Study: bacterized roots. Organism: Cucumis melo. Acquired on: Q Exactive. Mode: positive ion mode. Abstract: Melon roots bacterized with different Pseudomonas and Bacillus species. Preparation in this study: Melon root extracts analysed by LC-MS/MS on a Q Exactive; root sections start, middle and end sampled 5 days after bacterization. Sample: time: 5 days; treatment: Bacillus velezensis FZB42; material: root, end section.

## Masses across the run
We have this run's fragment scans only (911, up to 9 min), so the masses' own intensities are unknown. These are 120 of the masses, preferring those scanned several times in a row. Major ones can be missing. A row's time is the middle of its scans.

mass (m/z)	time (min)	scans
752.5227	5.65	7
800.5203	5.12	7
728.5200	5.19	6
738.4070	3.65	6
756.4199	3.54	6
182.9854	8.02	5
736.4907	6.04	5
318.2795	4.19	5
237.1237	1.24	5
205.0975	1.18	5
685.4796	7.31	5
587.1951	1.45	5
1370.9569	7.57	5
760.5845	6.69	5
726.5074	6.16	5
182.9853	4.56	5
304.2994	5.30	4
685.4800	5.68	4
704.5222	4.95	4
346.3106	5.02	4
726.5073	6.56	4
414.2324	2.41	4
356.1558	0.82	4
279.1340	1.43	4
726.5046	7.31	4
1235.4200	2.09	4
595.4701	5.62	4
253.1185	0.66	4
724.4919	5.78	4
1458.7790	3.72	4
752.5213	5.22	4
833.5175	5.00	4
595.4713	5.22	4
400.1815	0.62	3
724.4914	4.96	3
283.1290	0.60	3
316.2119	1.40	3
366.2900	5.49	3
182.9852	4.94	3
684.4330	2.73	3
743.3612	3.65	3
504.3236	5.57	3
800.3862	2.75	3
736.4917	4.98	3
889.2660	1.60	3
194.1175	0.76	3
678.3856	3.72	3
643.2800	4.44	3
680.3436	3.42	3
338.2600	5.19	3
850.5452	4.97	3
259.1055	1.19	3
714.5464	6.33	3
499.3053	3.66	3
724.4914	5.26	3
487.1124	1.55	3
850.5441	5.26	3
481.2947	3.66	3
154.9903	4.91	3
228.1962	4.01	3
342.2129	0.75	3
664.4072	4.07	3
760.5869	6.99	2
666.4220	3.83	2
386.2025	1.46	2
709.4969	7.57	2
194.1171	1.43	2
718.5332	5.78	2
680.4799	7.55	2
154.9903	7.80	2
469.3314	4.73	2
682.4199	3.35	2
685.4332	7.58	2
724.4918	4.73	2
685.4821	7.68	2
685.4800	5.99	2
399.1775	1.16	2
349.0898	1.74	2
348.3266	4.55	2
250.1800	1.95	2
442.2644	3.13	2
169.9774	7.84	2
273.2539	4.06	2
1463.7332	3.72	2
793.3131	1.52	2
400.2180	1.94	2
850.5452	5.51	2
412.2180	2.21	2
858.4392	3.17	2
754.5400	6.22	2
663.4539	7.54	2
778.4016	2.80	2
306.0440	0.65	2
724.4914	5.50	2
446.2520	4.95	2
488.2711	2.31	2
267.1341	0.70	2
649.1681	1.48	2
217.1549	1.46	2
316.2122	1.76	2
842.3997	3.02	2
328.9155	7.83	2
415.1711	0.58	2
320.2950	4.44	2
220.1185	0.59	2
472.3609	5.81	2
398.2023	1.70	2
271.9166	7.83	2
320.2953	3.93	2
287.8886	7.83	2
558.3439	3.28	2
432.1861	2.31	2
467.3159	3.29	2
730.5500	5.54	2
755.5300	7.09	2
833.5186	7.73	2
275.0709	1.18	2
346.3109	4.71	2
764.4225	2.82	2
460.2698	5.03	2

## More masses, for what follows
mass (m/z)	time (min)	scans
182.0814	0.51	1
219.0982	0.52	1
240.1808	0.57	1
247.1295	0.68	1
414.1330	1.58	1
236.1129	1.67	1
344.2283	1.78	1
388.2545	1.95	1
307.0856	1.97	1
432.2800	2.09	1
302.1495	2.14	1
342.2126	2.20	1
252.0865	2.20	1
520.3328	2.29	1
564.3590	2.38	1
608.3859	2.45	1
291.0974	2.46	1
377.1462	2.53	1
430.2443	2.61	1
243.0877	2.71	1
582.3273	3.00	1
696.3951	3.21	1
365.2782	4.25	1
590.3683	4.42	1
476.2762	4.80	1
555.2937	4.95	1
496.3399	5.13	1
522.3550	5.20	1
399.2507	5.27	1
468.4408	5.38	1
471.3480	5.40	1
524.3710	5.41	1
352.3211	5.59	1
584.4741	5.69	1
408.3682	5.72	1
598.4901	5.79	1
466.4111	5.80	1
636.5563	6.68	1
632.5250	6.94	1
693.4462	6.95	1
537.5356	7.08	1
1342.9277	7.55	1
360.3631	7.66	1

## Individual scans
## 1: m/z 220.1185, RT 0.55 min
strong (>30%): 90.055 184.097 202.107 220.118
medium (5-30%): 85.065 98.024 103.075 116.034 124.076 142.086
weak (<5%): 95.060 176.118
Level 2: pantothenic acid | C9H17NO5 | [M+H]+ | CC(C)(CO)C(O)C(=O)NCCC(=O)O. (Organooxygen compounds)

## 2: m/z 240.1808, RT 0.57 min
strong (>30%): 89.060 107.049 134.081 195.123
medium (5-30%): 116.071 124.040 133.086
Losses from the precursor: C2H7N to 195.123. [M+NH4]+ of C10H22O5; best candidate, uncertain: 3,6,9,12-Tetraoxatetradecan-1-ol, CCOCCOCCOCCOCCO. Class: Organooxygen compounds. This scan alone may not settle the call.
Ranked candidates for C10H22O5 [M+NH4]+:
3,6,9,12-Tetraoxatetradecan-1-ol, CCOCCOCCOCCOCCO (66%)
not listed (34%)

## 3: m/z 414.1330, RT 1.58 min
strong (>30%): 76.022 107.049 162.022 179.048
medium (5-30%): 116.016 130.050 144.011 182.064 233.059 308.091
Tentatively S-(4-Hydroxybenzyl)glutathione, NC(CCC(=O)NC(CSCc1ccc(O)cc1)C(=O)NCC(=O)O)C(=O)O or a related isomer (C17H23N3O7S, [M+H]+). Class: Carboxylic acids and derivatives.
Ranked candidates for C17H23N3O7S [M+H]+:
S-(4-Hydroxybenzyl)glutathione, NC(CCC(=O)NC(CSCc1ccc(O)cc1)C(=O)NCC(=O)O)C(=O)O (17%)
NC(CCC(=O)NC(CSCc1ccccc1O)C(=O)NCC(=O)O)C(=O)O (3%)
not listed (80%)

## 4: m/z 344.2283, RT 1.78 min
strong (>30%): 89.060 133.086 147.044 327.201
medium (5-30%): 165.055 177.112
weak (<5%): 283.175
Assigned ions: 327.201 C14H31O8+, 147.044 C9H7O2+, 133.086 C6H13O3+, 89.060 C4H9O2+. Best structure, with high confidence: heptaethylene glycol, OCCOCCOCCOCCOCCOCCOCCO (C14H30O8, [M+NH4]+). Class: Organooxygen compounds.
Ranked candidates for C14H30O8 [M+NH4]+:
heptaethylene glycol, OCCOCCOCCOCCOCCOCCOCCO (93%)
not listed (7%)

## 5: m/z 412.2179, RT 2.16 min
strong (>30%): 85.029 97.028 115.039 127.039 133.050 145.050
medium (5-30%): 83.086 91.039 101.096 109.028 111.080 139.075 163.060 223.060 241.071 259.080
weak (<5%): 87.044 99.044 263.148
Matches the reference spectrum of 3-Hexenylvicianoside. Formula C17H30O10, ion [M+NH4]+, structure CCC=CCCOC1OC(COC2OCC(O)C(O)C2O)C(O)C(O)C1O. Regioisomers cannot be ruled out by MS2.

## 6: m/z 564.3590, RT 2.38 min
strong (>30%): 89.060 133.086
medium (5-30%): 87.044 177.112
Level 3: C24H50O13 | [M+NH4]+ | dodecaethylene glycol or isomer | OCCOCCOCCOCCOCCOCCOCCOCCOCCOCCOCCOCCO

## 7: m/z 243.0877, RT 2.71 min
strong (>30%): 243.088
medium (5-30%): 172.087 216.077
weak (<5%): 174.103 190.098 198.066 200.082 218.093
Assigned ions: 216.077 C11H10N3O2+, 172.087 C10H10N3+. lumichrome, C12H10N4O2, [M+H]+, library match (level 2). SMILES Cc1cc2nc3nc(O)nc(O)c3nc2cc1C. Belongs to Organoheterocyclic compounds / Pteridines and derivatives.

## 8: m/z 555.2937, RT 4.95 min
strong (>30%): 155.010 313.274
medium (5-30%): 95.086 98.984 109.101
A weak lead: LPI 16:0, C25H49O12P, [M+H-H2O]+.

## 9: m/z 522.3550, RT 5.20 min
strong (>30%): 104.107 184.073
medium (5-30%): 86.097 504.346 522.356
Assigned product ions: 504.346 C26H51NO6P+, 184.073 C5H15NO4P+, 104.107 C5H14NO+, 86.097 C5H12N+. Level 3: LPC 18:1 | C26H52NO7P | [M+H]+.

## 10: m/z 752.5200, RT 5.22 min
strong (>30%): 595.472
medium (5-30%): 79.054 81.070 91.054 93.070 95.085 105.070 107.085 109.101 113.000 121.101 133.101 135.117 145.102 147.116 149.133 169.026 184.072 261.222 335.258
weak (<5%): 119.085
Tentatively CCC=CCC=CCC=CCC=CCCCCC(=O)OC(COC(=O)CCCCCCCC=CCC=CCCCCCC)COP(=O)(O)OCC or a related isomer (C42H71O8P, [M+NH4]+).

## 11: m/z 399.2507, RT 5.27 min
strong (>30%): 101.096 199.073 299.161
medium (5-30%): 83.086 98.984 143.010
[M+H]+ of Tri(butoxyethyl)phosphate (C18H39O7P); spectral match. CCCCOCCOP(=O)(OCCOCCCC)OCCOCCCC Isomers are not excluded.

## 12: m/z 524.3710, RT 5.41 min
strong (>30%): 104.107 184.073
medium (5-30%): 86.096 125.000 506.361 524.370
Level 3: LPC 18:0 | C26H54NO7P | [M+H]+. The spectrum gives chain length, not branching or attachment site.

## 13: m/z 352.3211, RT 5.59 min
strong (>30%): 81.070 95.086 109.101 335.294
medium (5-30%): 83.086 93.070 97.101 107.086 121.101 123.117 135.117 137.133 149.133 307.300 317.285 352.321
Losses from the precursor: NH3 to 335.294, H2O + NH3 to 317.285. Peaks explained: 335.294 C22H39O2+, 95.086 C7H11+. A weak lead: FA 22:3, C22H38O2, [M+NH4]+.

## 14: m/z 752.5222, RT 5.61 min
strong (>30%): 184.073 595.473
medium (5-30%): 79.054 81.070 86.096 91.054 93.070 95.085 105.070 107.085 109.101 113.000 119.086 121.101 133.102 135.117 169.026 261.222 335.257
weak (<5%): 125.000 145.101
Peaks explained: 595.473 C39H63O4+, 184.073 C5H15NO4P+, 93.070 C7H9+. Fragments are those of a phosphatidylcholine. Mass fits PC 34:5, C42H74NO8P, as [M+H]+. Sum composition; the individual chains are not resolved.

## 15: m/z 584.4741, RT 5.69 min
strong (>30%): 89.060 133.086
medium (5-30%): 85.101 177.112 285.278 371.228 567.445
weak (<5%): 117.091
Fragment formulas: 177.112 C8H17O4+, 133.086 C6H13O3+, 89.060 C4H9O2+, 85.101 C6H13+. Tentatively CCCCCCCCCCCCCCOCCOCCOCCOCCOCCOCCOCCOCCO or a related isomer (C30H62O9, [M+NH4]+). Class: Organooxygen compounds.

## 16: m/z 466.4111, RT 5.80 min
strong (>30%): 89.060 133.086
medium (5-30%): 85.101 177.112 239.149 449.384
Losses from the precursor: NH3 to 449.384. Tentatively CCCCCCCCCCCCCCCOCCOCCOCCOCCOCCO or a related isomer (C25H52O6, [M+NH4]+).

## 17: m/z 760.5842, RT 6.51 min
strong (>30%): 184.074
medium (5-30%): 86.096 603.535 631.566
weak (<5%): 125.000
Fragments: 631.566 C41H75O4+, 603.535 C39H71O4+, 184.074 C5H15NO4P+, 86.096 C5H12N+. PC 34:1, C42H82NO8P, [M+H]+; phosphatidylcholine by its class-specific fragments. Sum composition; the individual chains are not resolved.

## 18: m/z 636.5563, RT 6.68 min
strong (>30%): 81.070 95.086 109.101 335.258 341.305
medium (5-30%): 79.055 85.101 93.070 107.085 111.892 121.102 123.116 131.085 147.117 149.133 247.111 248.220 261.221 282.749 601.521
Fragments: 341.305 C21H41O3+, 335.258 C21H35O3+, 261.221 C18H29O+, 109.101 C8H13+, 95.086 C7H11+, 81.070 C6H9+. The fragments point to diacylglycerol: DG 18:0_18:3, C39H70O5, [M+NH4]+. Chain lengths come from the fragments; sn-positions and double-bond positions are open.

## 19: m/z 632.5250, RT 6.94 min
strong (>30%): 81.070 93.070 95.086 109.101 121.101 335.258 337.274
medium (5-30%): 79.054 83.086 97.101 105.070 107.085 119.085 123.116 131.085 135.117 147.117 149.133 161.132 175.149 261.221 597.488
Fragments are those of a diacylglycerol. Mass fits DG 18:2_18:3, C39H66O5, as [M+NH4]+. Double-bond positions are not determined.

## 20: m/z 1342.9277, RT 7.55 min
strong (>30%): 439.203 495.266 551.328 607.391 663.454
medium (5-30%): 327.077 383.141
[2M+NH4]+ of C42H63O4P; best candidate, uncertain: Tris(2,4-di-tert-butylphenyl)phosphate, CC(C)(C)c1ccc(OP(=O)(Oc2ccc(C(C)(C)C)cc2C(C)(C)C)Oc2ccc(C(C)(C)C)cc2C(C)(C)C)c(C(C)(C)C)c1. Another ion of the same compound would help confirm this.

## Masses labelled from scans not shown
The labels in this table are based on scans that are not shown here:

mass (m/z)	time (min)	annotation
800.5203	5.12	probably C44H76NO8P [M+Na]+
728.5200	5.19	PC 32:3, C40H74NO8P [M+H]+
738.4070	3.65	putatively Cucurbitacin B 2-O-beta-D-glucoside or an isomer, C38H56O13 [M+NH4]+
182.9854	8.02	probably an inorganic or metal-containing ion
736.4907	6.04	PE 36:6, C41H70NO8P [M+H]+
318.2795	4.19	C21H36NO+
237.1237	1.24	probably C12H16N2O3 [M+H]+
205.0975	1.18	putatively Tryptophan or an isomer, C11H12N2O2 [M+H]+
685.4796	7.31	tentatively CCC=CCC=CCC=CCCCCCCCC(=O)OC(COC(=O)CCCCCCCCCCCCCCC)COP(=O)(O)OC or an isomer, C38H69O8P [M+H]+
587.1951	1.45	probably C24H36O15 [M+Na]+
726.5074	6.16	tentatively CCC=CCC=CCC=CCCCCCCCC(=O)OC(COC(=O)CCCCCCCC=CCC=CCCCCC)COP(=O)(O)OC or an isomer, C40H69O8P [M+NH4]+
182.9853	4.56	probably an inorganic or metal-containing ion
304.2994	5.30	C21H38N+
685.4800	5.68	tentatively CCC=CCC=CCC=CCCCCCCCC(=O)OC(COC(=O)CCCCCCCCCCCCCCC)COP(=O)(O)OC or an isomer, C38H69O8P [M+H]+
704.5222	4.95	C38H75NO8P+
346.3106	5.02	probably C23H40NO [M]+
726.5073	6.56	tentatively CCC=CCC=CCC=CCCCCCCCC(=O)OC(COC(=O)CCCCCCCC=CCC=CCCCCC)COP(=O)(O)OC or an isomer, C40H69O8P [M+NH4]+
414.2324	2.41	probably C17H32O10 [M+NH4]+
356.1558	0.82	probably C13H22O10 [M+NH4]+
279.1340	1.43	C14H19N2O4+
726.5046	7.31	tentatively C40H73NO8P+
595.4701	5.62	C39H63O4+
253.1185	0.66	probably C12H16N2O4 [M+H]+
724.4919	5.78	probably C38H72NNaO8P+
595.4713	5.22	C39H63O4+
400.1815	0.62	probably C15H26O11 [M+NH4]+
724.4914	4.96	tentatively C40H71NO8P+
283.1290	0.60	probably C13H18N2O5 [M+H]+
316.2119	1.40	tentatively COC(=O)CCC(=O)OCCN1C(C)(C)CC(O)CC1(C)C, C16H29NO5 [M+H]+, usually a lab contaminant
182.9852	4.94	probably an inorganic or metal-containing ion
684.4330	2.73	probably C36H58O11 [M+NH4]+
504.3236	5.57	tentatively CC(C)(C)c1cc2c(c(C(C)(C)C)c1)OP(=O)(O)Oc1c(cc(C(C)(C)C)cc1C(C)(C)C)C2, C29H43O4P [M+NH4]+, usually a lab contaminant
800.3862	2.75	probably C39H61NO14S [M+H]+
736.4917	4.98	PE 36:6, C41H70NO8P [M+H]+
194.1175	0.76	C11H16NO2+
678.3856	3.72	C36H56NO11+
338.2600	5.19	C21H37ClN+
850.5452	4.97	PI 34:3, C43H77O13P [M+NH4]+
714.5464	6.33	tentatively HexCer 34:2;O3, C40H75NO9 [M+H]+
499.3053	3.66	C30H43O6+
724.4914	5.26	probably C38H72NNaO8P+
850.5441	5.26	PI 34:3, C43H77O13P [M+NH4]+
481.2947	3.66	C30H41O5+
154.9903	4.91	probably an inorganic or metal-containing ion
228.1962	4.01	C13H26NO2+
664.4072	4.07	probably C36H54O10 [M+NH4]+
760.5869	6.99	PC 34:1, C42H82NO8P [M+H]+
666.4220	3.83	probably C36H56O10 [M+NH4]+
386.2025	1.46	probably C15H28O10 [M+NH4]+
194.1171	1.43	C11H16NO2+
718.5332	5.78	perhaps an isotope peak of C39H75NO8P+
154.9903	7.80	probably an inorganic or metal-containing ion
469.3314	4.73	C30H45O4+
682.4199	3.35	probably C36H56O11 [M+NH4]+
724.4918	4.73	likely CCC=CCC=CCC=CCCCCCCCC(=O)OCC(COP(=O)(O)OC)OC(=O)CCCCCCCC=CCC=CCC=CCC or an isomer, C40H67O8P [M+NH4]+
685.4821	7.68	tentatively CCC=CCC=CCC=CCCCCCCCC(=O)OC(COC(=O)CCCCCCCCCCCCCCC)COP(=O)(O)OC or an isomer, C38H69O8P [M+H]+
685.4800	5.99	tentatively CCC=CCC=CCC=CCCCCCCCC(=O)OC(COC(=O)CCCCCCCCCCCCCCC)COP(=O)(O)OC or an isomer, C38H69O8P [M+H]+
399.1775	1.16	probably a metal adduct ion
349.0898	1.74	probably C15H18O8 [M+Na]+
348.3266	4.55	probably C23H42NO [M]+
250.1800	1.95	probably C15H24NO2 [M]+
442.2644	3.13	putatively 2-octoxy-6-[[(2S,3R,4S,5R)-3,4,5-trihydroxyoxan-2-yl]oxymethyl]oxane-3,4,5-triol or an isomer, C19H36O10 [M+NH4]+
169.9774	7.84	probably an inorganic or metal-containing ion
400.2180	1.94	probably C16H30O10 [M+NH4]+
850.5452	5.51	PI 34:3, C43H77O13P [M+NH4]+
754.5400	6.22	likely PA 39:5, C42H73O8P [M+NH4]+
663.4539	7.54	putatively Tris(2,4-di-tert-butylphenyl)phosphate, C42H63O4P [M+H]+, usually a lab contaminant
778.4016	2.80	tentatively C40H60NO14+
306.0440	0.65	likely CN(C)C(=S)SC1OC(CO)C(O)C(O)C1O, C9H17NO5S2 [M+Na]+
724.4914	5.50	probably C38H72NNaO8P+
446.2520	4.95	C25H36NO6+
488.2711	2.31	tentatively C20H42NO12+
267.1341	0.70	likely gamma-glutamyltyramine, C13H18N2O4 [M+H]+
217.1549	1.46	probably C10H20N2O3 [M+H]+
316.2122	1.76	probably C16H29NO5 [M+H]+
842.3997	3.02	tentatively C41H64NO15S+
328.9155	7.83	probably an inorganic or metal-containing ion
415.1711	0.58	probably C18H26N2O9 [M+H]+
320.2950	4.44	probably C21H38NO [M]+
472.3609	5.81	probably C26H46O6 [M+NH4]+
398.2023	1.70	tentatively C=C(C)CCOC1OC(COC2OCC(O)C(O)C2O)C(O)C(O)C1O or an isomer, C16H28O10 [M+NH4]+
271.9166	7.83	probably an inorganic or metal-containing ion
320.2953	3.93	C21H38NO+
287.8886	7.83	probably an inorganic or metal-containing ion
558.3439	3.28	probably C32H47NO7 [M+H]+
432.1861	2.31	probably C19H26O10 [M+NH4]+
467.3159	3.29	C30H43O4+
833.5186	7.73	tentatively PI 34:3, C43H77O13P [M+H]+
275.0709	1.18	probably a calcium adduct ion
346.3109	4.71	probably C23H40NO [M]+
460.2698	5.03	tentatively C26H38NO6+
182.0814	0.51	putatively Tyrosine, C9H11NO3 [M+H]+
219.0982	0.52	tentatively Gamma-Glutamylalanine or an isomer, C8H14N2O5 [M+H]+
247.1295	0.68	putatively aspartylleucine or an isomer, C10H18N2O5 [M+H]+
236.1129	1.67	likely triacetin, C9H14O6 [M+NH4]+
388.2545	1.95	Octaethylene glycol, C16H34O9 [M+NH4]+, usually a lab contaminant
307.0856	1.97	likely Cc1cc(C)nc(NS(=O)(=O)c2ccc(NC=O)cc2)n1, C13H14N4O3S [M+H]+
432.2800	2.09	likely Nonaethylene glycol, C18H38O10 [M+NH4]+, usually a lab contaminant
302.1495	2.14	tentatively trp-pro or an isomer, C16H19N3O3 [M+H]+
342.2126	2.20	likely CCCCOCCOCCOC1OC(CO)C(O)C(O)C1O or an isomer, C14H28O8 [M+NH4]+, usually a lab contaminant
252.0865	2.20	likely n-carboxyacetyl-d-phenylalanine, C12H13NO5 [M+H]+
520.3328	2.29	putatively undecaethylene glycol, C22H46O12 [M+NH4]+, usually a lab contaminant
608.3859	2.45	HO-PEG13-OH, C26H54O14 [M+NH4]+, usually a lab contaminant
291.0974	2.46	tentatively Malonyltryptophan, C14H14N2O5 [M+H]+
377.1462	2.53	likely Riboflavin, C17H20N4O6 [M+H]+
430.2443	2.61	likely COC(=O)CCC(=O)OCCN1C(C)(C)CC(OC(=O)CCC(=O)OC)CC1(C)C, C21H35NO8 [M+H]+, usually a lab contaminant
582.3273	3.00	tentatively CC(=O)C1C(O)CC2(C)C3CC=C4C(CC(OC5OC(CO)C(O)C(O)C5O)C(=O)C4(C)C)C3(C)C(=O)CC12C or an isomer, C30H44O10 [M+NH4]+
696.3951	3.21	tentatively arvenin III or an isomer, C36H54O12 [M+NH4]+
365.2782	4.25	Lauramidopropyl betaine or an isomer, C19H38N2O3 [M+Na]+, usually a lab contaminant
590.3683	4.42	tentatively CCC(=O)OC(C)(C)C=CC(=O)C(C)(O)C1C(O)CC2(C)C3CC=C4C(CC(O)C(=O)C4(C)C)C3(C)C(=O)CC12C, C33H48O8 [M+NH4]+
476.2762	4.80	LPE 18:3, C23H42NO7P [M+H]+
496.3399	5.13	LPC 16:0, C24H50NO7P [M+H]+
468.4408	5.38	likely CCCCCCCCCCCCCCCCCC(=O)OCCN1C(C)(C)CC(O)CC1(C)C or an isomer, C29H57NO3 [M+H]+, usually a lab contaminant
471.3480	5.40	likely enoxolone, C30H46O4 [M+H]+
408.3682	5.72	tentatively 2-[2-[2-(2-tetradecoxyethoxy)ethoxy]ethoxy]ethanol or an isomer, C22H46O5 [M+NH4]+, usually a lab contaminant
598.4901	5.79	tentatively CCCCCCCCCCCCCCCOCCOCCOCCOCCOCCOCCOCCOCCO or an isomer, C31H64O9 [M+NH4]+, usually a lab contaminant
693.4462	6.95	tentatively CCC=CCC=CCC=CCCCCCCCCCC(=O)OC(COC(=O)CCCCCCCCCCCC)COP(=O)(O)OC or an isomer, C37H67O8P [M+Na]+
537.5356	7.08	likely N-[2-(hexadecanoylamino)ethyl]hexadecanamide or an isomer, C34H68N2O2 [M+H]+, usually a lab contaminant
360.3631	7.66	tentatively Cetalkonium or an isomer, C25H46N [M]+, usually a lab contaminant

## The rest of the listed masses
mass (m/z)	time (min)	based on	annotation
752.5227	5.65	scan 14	PC 34:5, C42H74NO8P [M+H]+
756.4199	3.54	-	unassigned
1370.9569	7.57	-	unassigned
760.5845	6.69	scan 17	PC 34:1, C42H82NO8P [M+H]+
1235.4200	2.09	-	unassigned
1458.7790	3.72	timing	probably [2M+NH4]+ of the molecule that gives 738.4070 (putatively Cucurbitacin B 2-O-beta-D-glucoside or an isomer)
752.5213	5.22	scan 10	tentatively CCC=CCC=CCC=CCC=CCCCCC(=O)OC(COC(=O)CCCCCCCC=CCC=CCCCCCC)COP(=O)(O)OCC or an isomer, C42H71O8P [M+NH4]+
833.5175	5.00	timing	probably [M+H]+ of the molecule that gives 850.5452 (PI 34:3)
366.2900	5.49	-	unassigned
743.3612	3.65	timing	probably [M+Na]+ of the molecule that gives 738.4070 (putatively Cucurbitacin B 2-O-beta-D-glucoside or an isomer)
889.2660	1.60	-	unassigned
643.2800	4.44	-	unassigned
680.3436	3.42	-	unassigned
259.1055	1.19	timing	probably [M+Na]+ of the molecule that gives 237.1237 (C12H16N2O3)
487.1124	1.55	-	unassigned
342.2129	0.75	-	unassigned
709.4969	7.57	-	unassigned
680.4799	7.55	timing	probably [M+NH4]+ of the molecule that gives 663.4539 (putatively Tris(2,4-di-tert-butylphenyl)phosphate), usually a lab contaminant
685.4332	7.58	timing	probably [M+Na]+ of the molecule that gives 663.4539 (putatively Tris(2,4-di-tert-butylphenyl)phosphate), usually a lab contaminant
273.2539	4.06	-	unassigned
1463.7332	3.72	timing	probably [2M+Na]+ of the molecule that gives 738.4070 (putatively Cucurbitacin B 2-O-beta-D-glucoside or an isomer)
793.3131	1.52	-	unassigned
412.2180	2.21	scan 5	putatively 3-Hexenylvicianoside or an isomer, C17H30O10 [M+NH4]+
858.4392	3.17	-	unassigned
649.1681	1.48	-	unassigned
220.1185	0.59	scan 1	putatively pantothenic acid, C9H17NO5 [M+H]+
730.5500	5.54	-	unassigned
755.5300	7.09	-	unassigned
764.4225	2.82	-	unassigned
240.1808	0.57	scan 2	tentatively 3,6,9,12-Tetraoxatetradecan-1-ol, C10H22O5 [M+NH4]+, usually a lab contaminant
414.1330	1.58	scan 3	tentatively S-(4-Hydroxybenzyl)glutathione or an isomer, C17H23N3O7S [M+H]+
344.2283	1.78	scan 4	heptaethylene glycol, C14H30O8 [M+NH4]+, usually a lab contaminant
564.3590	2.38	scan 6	tentatively dodecaethylene glycol or an isomer, C24H50O13 [M+NH4]+, usually a lab contaminant
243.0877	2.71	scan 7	putatively lumichrome, C12H10N4O2 [M+H]+
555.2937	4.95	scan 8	tentatively LPI 16:0, C25H49O12P [M+H-H2O]+
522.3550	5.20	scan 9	LPC 18:1, C26H52NO7P [M+H]+
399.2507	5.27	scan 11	putatively Tri(butoxyethyl)phosphate, C18H39O7P [M+H]+, usually a lab contaminant
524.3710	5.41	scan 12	LPC 18:0, C26H54NO7P [M+H]+
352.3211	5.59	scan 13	tentatively FA 22:3, C22H38O2 [M+NH4]+
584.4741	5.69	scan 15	tentatively CCCCCCCCCCCCCCOCCOCCOCCOCCOCCOCCOCCOCCO or an isomer, C30H62O9 [M+NH4]+, usually a lab contaminant
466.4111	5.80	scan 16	tentatively CCCCCCCCCCCCCCCOCCOCCOCCOCCOCCO or an isomer, C25H52O6 [M+NH4]+, usually a lab contaminant
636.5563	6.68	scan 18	DG 18:0_18:3, C39H70O5 [M+NH4]+
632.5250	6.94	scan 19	DG 18:2_18:3, C39H66O5 [M+NH4]+
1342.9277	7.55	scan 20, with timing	probably [2M+NH4]+ of the molecule that gives 663.4539 (putatively Tris(2,4-di-tert-butylphenyl)phosphate), usually a lab contaminant

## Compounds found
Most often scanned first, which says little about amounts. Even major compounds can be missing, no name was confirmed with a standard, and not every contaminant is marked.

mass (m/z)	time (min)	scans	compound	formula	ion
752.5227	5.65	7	PC 34:5	C42H74NO8P	[M+H]+
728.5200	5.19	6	PC 32:3	C40H74NO8P	[M+H]+
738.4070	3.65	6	putatively Cucurbitacin B 2-O-beta-D-glucoside or an isomer	C38H56O13	[M+NH4]+
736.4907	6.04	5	PE 36:6	C41H70NO8P	[M+H]+
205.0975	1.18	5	putatively Tryptophan or an isomer	C11H12N2O2	[M+H]+
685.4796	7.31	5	tentatively CCC=CCC=CCC=CCCCCCCCC(=O)OC(COC(=O)CCCCCCCCCCCCCCC)COP(=O)(O)OC or an isomer	C38H69O8P	[M+H]+
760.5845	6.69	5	PC 34:1	C42H82NO8P	[M+H]+
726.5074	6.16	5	tentatively CCC=CCC=CCC=CCCCCCCCC(=O)OC(COC(=O)CCCCCCCC=CCC=CCCCCC)COP(=O)(O)OC or an isomer	C40H69O8P	[M+NH4]+
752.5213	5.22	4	tentatively CCC=CCC=CCC=CCC=CCCCCC(=O)OC(COC(=O)CCCCCCCC=CCC=CCCCCCC)COP(=O)(O)OCC or an isomer	C42H71O8P	[M+NH4]+
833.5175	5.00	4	PI 34:3	C43H77O13P	probably [M+H]+
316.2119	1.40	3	tentatively COC(=O)CCC(=O)OCCN1C(C)(C)CC(O)CC1(C)C, usually a lab contaminant	C16H29NO5	[M+H]+
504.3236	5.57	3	tentatively CC(C)(C)c1cc2c(c(C(C)(C)C)c1)OP(=O)(O)Oc1c(cc(C(C)(C)C)cc1C(C)(C)C)C2, usually a lab contaminant	C29H43O4P	[M+NH4]+
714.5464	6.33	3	tentatively HexCer 34:2;O3	C40H75NO9	[M+H]+
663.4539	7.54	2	putatively Tris(2,4-di-tert-butylphenyl)phosphate, usually a lab contaminant	C42H63O4P	[M+H]+
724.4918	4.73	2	likely CCC=CCC=CCC=CCCCCCCCC(=O)OCC(COP(=O)(O)OC)OC(=O)CCCCCCCC=CCC=CCC=CCC or an isomer	C40H67O8P	[M+NH4]+
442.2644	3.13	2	putatively 2-octoxy-6-[[(2S,3R,4S,5R)-3,4,5-trihydroxyoxan-2-yl]oxymethyl]oxane-3,4,5-triol or an isomer	C19H36O10	[M+NH4]+
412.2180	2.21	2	putatively 3-Hexenylvicianoside or an isomer	C17H30O10	[M+NH4]+
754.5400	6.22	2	likely PA 39:5	C42H73O8P	[M+NH4]+
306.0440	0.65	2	likely CN(C)C(=S)SC1OC(CO)C(O)C(O)C1O	C9H17NO5S2	[M+Na]+
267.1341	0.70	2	likely gamma-glutamyltyramine	C13H18N2O4	[M+H]+
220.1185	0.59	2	putatively pantothenic acid	C9H17NO5	[M+H]+
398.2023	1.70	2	tentatively C=C(C)CCOC1OC(COC2OCC(O)C(O)C2O)C(O)C(O)C1O or an isomer	C16H28O10	[M+NH4]+
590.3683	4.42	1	tentatively CCC(=O)OC(C)(C)C=CC(=O)C(C)(O)C1C(O)CC2(C)C3CC=C4C(CC(O)C(=O)C4(C)C)C3(C)C(=O)CC12C	C33H48O8	[M+NH4]+
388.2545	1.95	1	Octaethylene glycol, usually a lab contaminant	C16H34O9	[M+NH4]+
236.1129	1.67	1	likely triacetin	C9H14O6	[M+NH4]+
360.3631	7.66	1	tentatively Cetalkonium or an isomer, usually a lab contaminant	C25H46N	[M]+
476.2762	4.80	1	LPE 18:3	C23H42NO7P	[M+H]+
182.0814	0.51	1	putatively Tyrosine	C9H11NO3	[M+H]+
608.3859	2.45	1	HO-PEG13-OH, usually a lab contaminant	C26H54O14	[M+NH4]+
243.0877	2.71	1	putatively lumichrome	C12H10N4O2	[M+H]+
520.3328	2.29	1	putatively undecaethylene glycol, usually a lab contaminant	C22H46O12	[M+NH4]+
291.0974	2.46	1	tentatively Malonyltryptophan	C14H14N2O5	[M+H]+
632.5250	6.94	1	DG 18:2_18:3	C39H66O5	[M+NH4]+
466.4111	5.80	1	tentatively CCCCCCCCCCCCCCCOCCOCCOCCOCCOCCO or an isomer, usually a lab contaminant	C25H52O6	[M+NH4]+
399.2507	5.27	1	putatively Tri(butoxyethyl)phosphate, usually a lab contaminant	C18H39O7P	[M+H]+
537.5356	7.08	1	likely N-[2-(hexadecanoylamino)ethyl]hexadecanamide or an isomer, usually a lab contaminant	C34H68N2O2	[M+H]+
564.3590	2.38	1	tentatively dodecaethylene glycol or an isomer, usually a lab contaminant	C24H50O13	[M+NH4]+
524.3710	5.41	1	LPC 18:0	C26H54NO7P	[M+H]+
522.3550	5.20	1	LPC 18:1	C26H52NO7P	[M+H]+
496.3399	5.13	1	LPC 16:0	C24H50NO7P	[M+H]+
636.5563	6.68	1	DG 18:0_18:3	C39H70O5	[M+NH4]+
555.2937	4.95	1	tentatively LPI 16:0	C25H49O12P	[M+H-H2O]+
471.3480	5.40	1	likely enoxolone	C30H46O4	[M+H]+
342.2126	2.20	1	likely CCCCOCCOCCOC1OC(CO)C(O)C(O)C1O or an isomer, usually a lab contaminant	C14H28O8	[M+NH4]+
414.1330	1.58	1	tentatively S-(4-Hydroxybenzyl)glutathione or an isomer	C17H23N3O7S	[M+H]+
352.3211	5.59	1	tentatively FA 22:3	C22H38O2	[M+NH4]+
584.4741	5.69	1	tentatively CCCCCCCCCCCCCCOCCOCCOCCOCCOCCOCCOCCOCCO or an isomer, usually a lab contaminant	C30H62O9	[M+NH4]+
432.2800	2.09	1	likely Nonaethylene glycol, usually a lab contaminant	C18H38O10	[M+NH4]+
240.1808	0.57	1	tentatively 3,6,9,12-Tetraoxatetradecan-1-ol, usually a lab contaminant	C10H22O5	[M+NH4]+
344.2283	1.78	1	heptaethylene glycol, usually a lab contaminant	C14H30O8	[M+NH4]+
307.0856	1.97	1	likely Cc1cc(C)nc(NS(=O)(=O)c2ccc(NC=O)cc2)n1	C13H14N4O3S	[M+H]+
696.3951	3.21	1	tentatively arvenin III or an isomer	C36H54O12	[M+NH4]+
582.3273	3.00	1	tentatively CC(=O)C1C(O)CC2(C)C3CC=C4C(CC(OC5OC(CO)C(O)C(O)C5O)C(=O)C4(C)C)C3(C)C(=O)CC12C or an isomer	C30H44O10	[M+NH4]+
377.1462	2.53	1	likely Riboflavin	C17H20N4O6	[M+H]+
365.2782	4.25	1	Lauramidopropyl betaine or an isomer, usually a lab contaminant	C19H38N2O3	[M+Na]+
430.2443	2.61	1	likely COC(=O)CCC(=O)OCCN1C(C)(C)CC(OC(=O)CCC(=O)OC)CC1(C)C, usually a lab contaminant	C21H35NO8	[M+H]+
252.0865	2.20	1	likely n-carboxyacetyl-d-phenylalanine	C12H13NO5	[M+H]+
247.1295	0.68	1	putatively aspartylleucine or an isomer	C10H18N2O5	[M+H]+
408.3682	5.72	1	tentatively 2-[2-[2-(2-tetradecoxyethoxy)ethoxy]ethoxy]ethanol or an isomer, usually a lab contaminant	C22H46O5	[M+NH4]+
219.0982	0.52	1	tentatively Gamma-Glutamylalanine or an isomer	C8H14N2O5	[M+H]+
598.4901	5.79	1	tentatively CCCCCCCCCCCCCCCOCCOCCOCCOCCOCCOCCOCCOCCO or an isomer, usually a lab contaminant	C31H64O9	[M+NH4]+
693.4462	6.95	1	tentatively CCC=CCC=CCC=CCCCCCCCCCC(=O)OC(COC(=O)CCCCCCCCCCCC)COP(=O)(O)OC or an isomer	C37H67O8P	[M+Na]+
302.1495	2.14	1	tentatively trp-pro or an isomer	C16H19N3O3	[M+H]+
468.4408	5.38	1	likely CCCCCCCCCCCCCCCCCC(=O)OCCN1C(C)(C)CC(O)CC1(C)C or an isomer, usually a lab contaminant	C29H57NO3	[M+H]+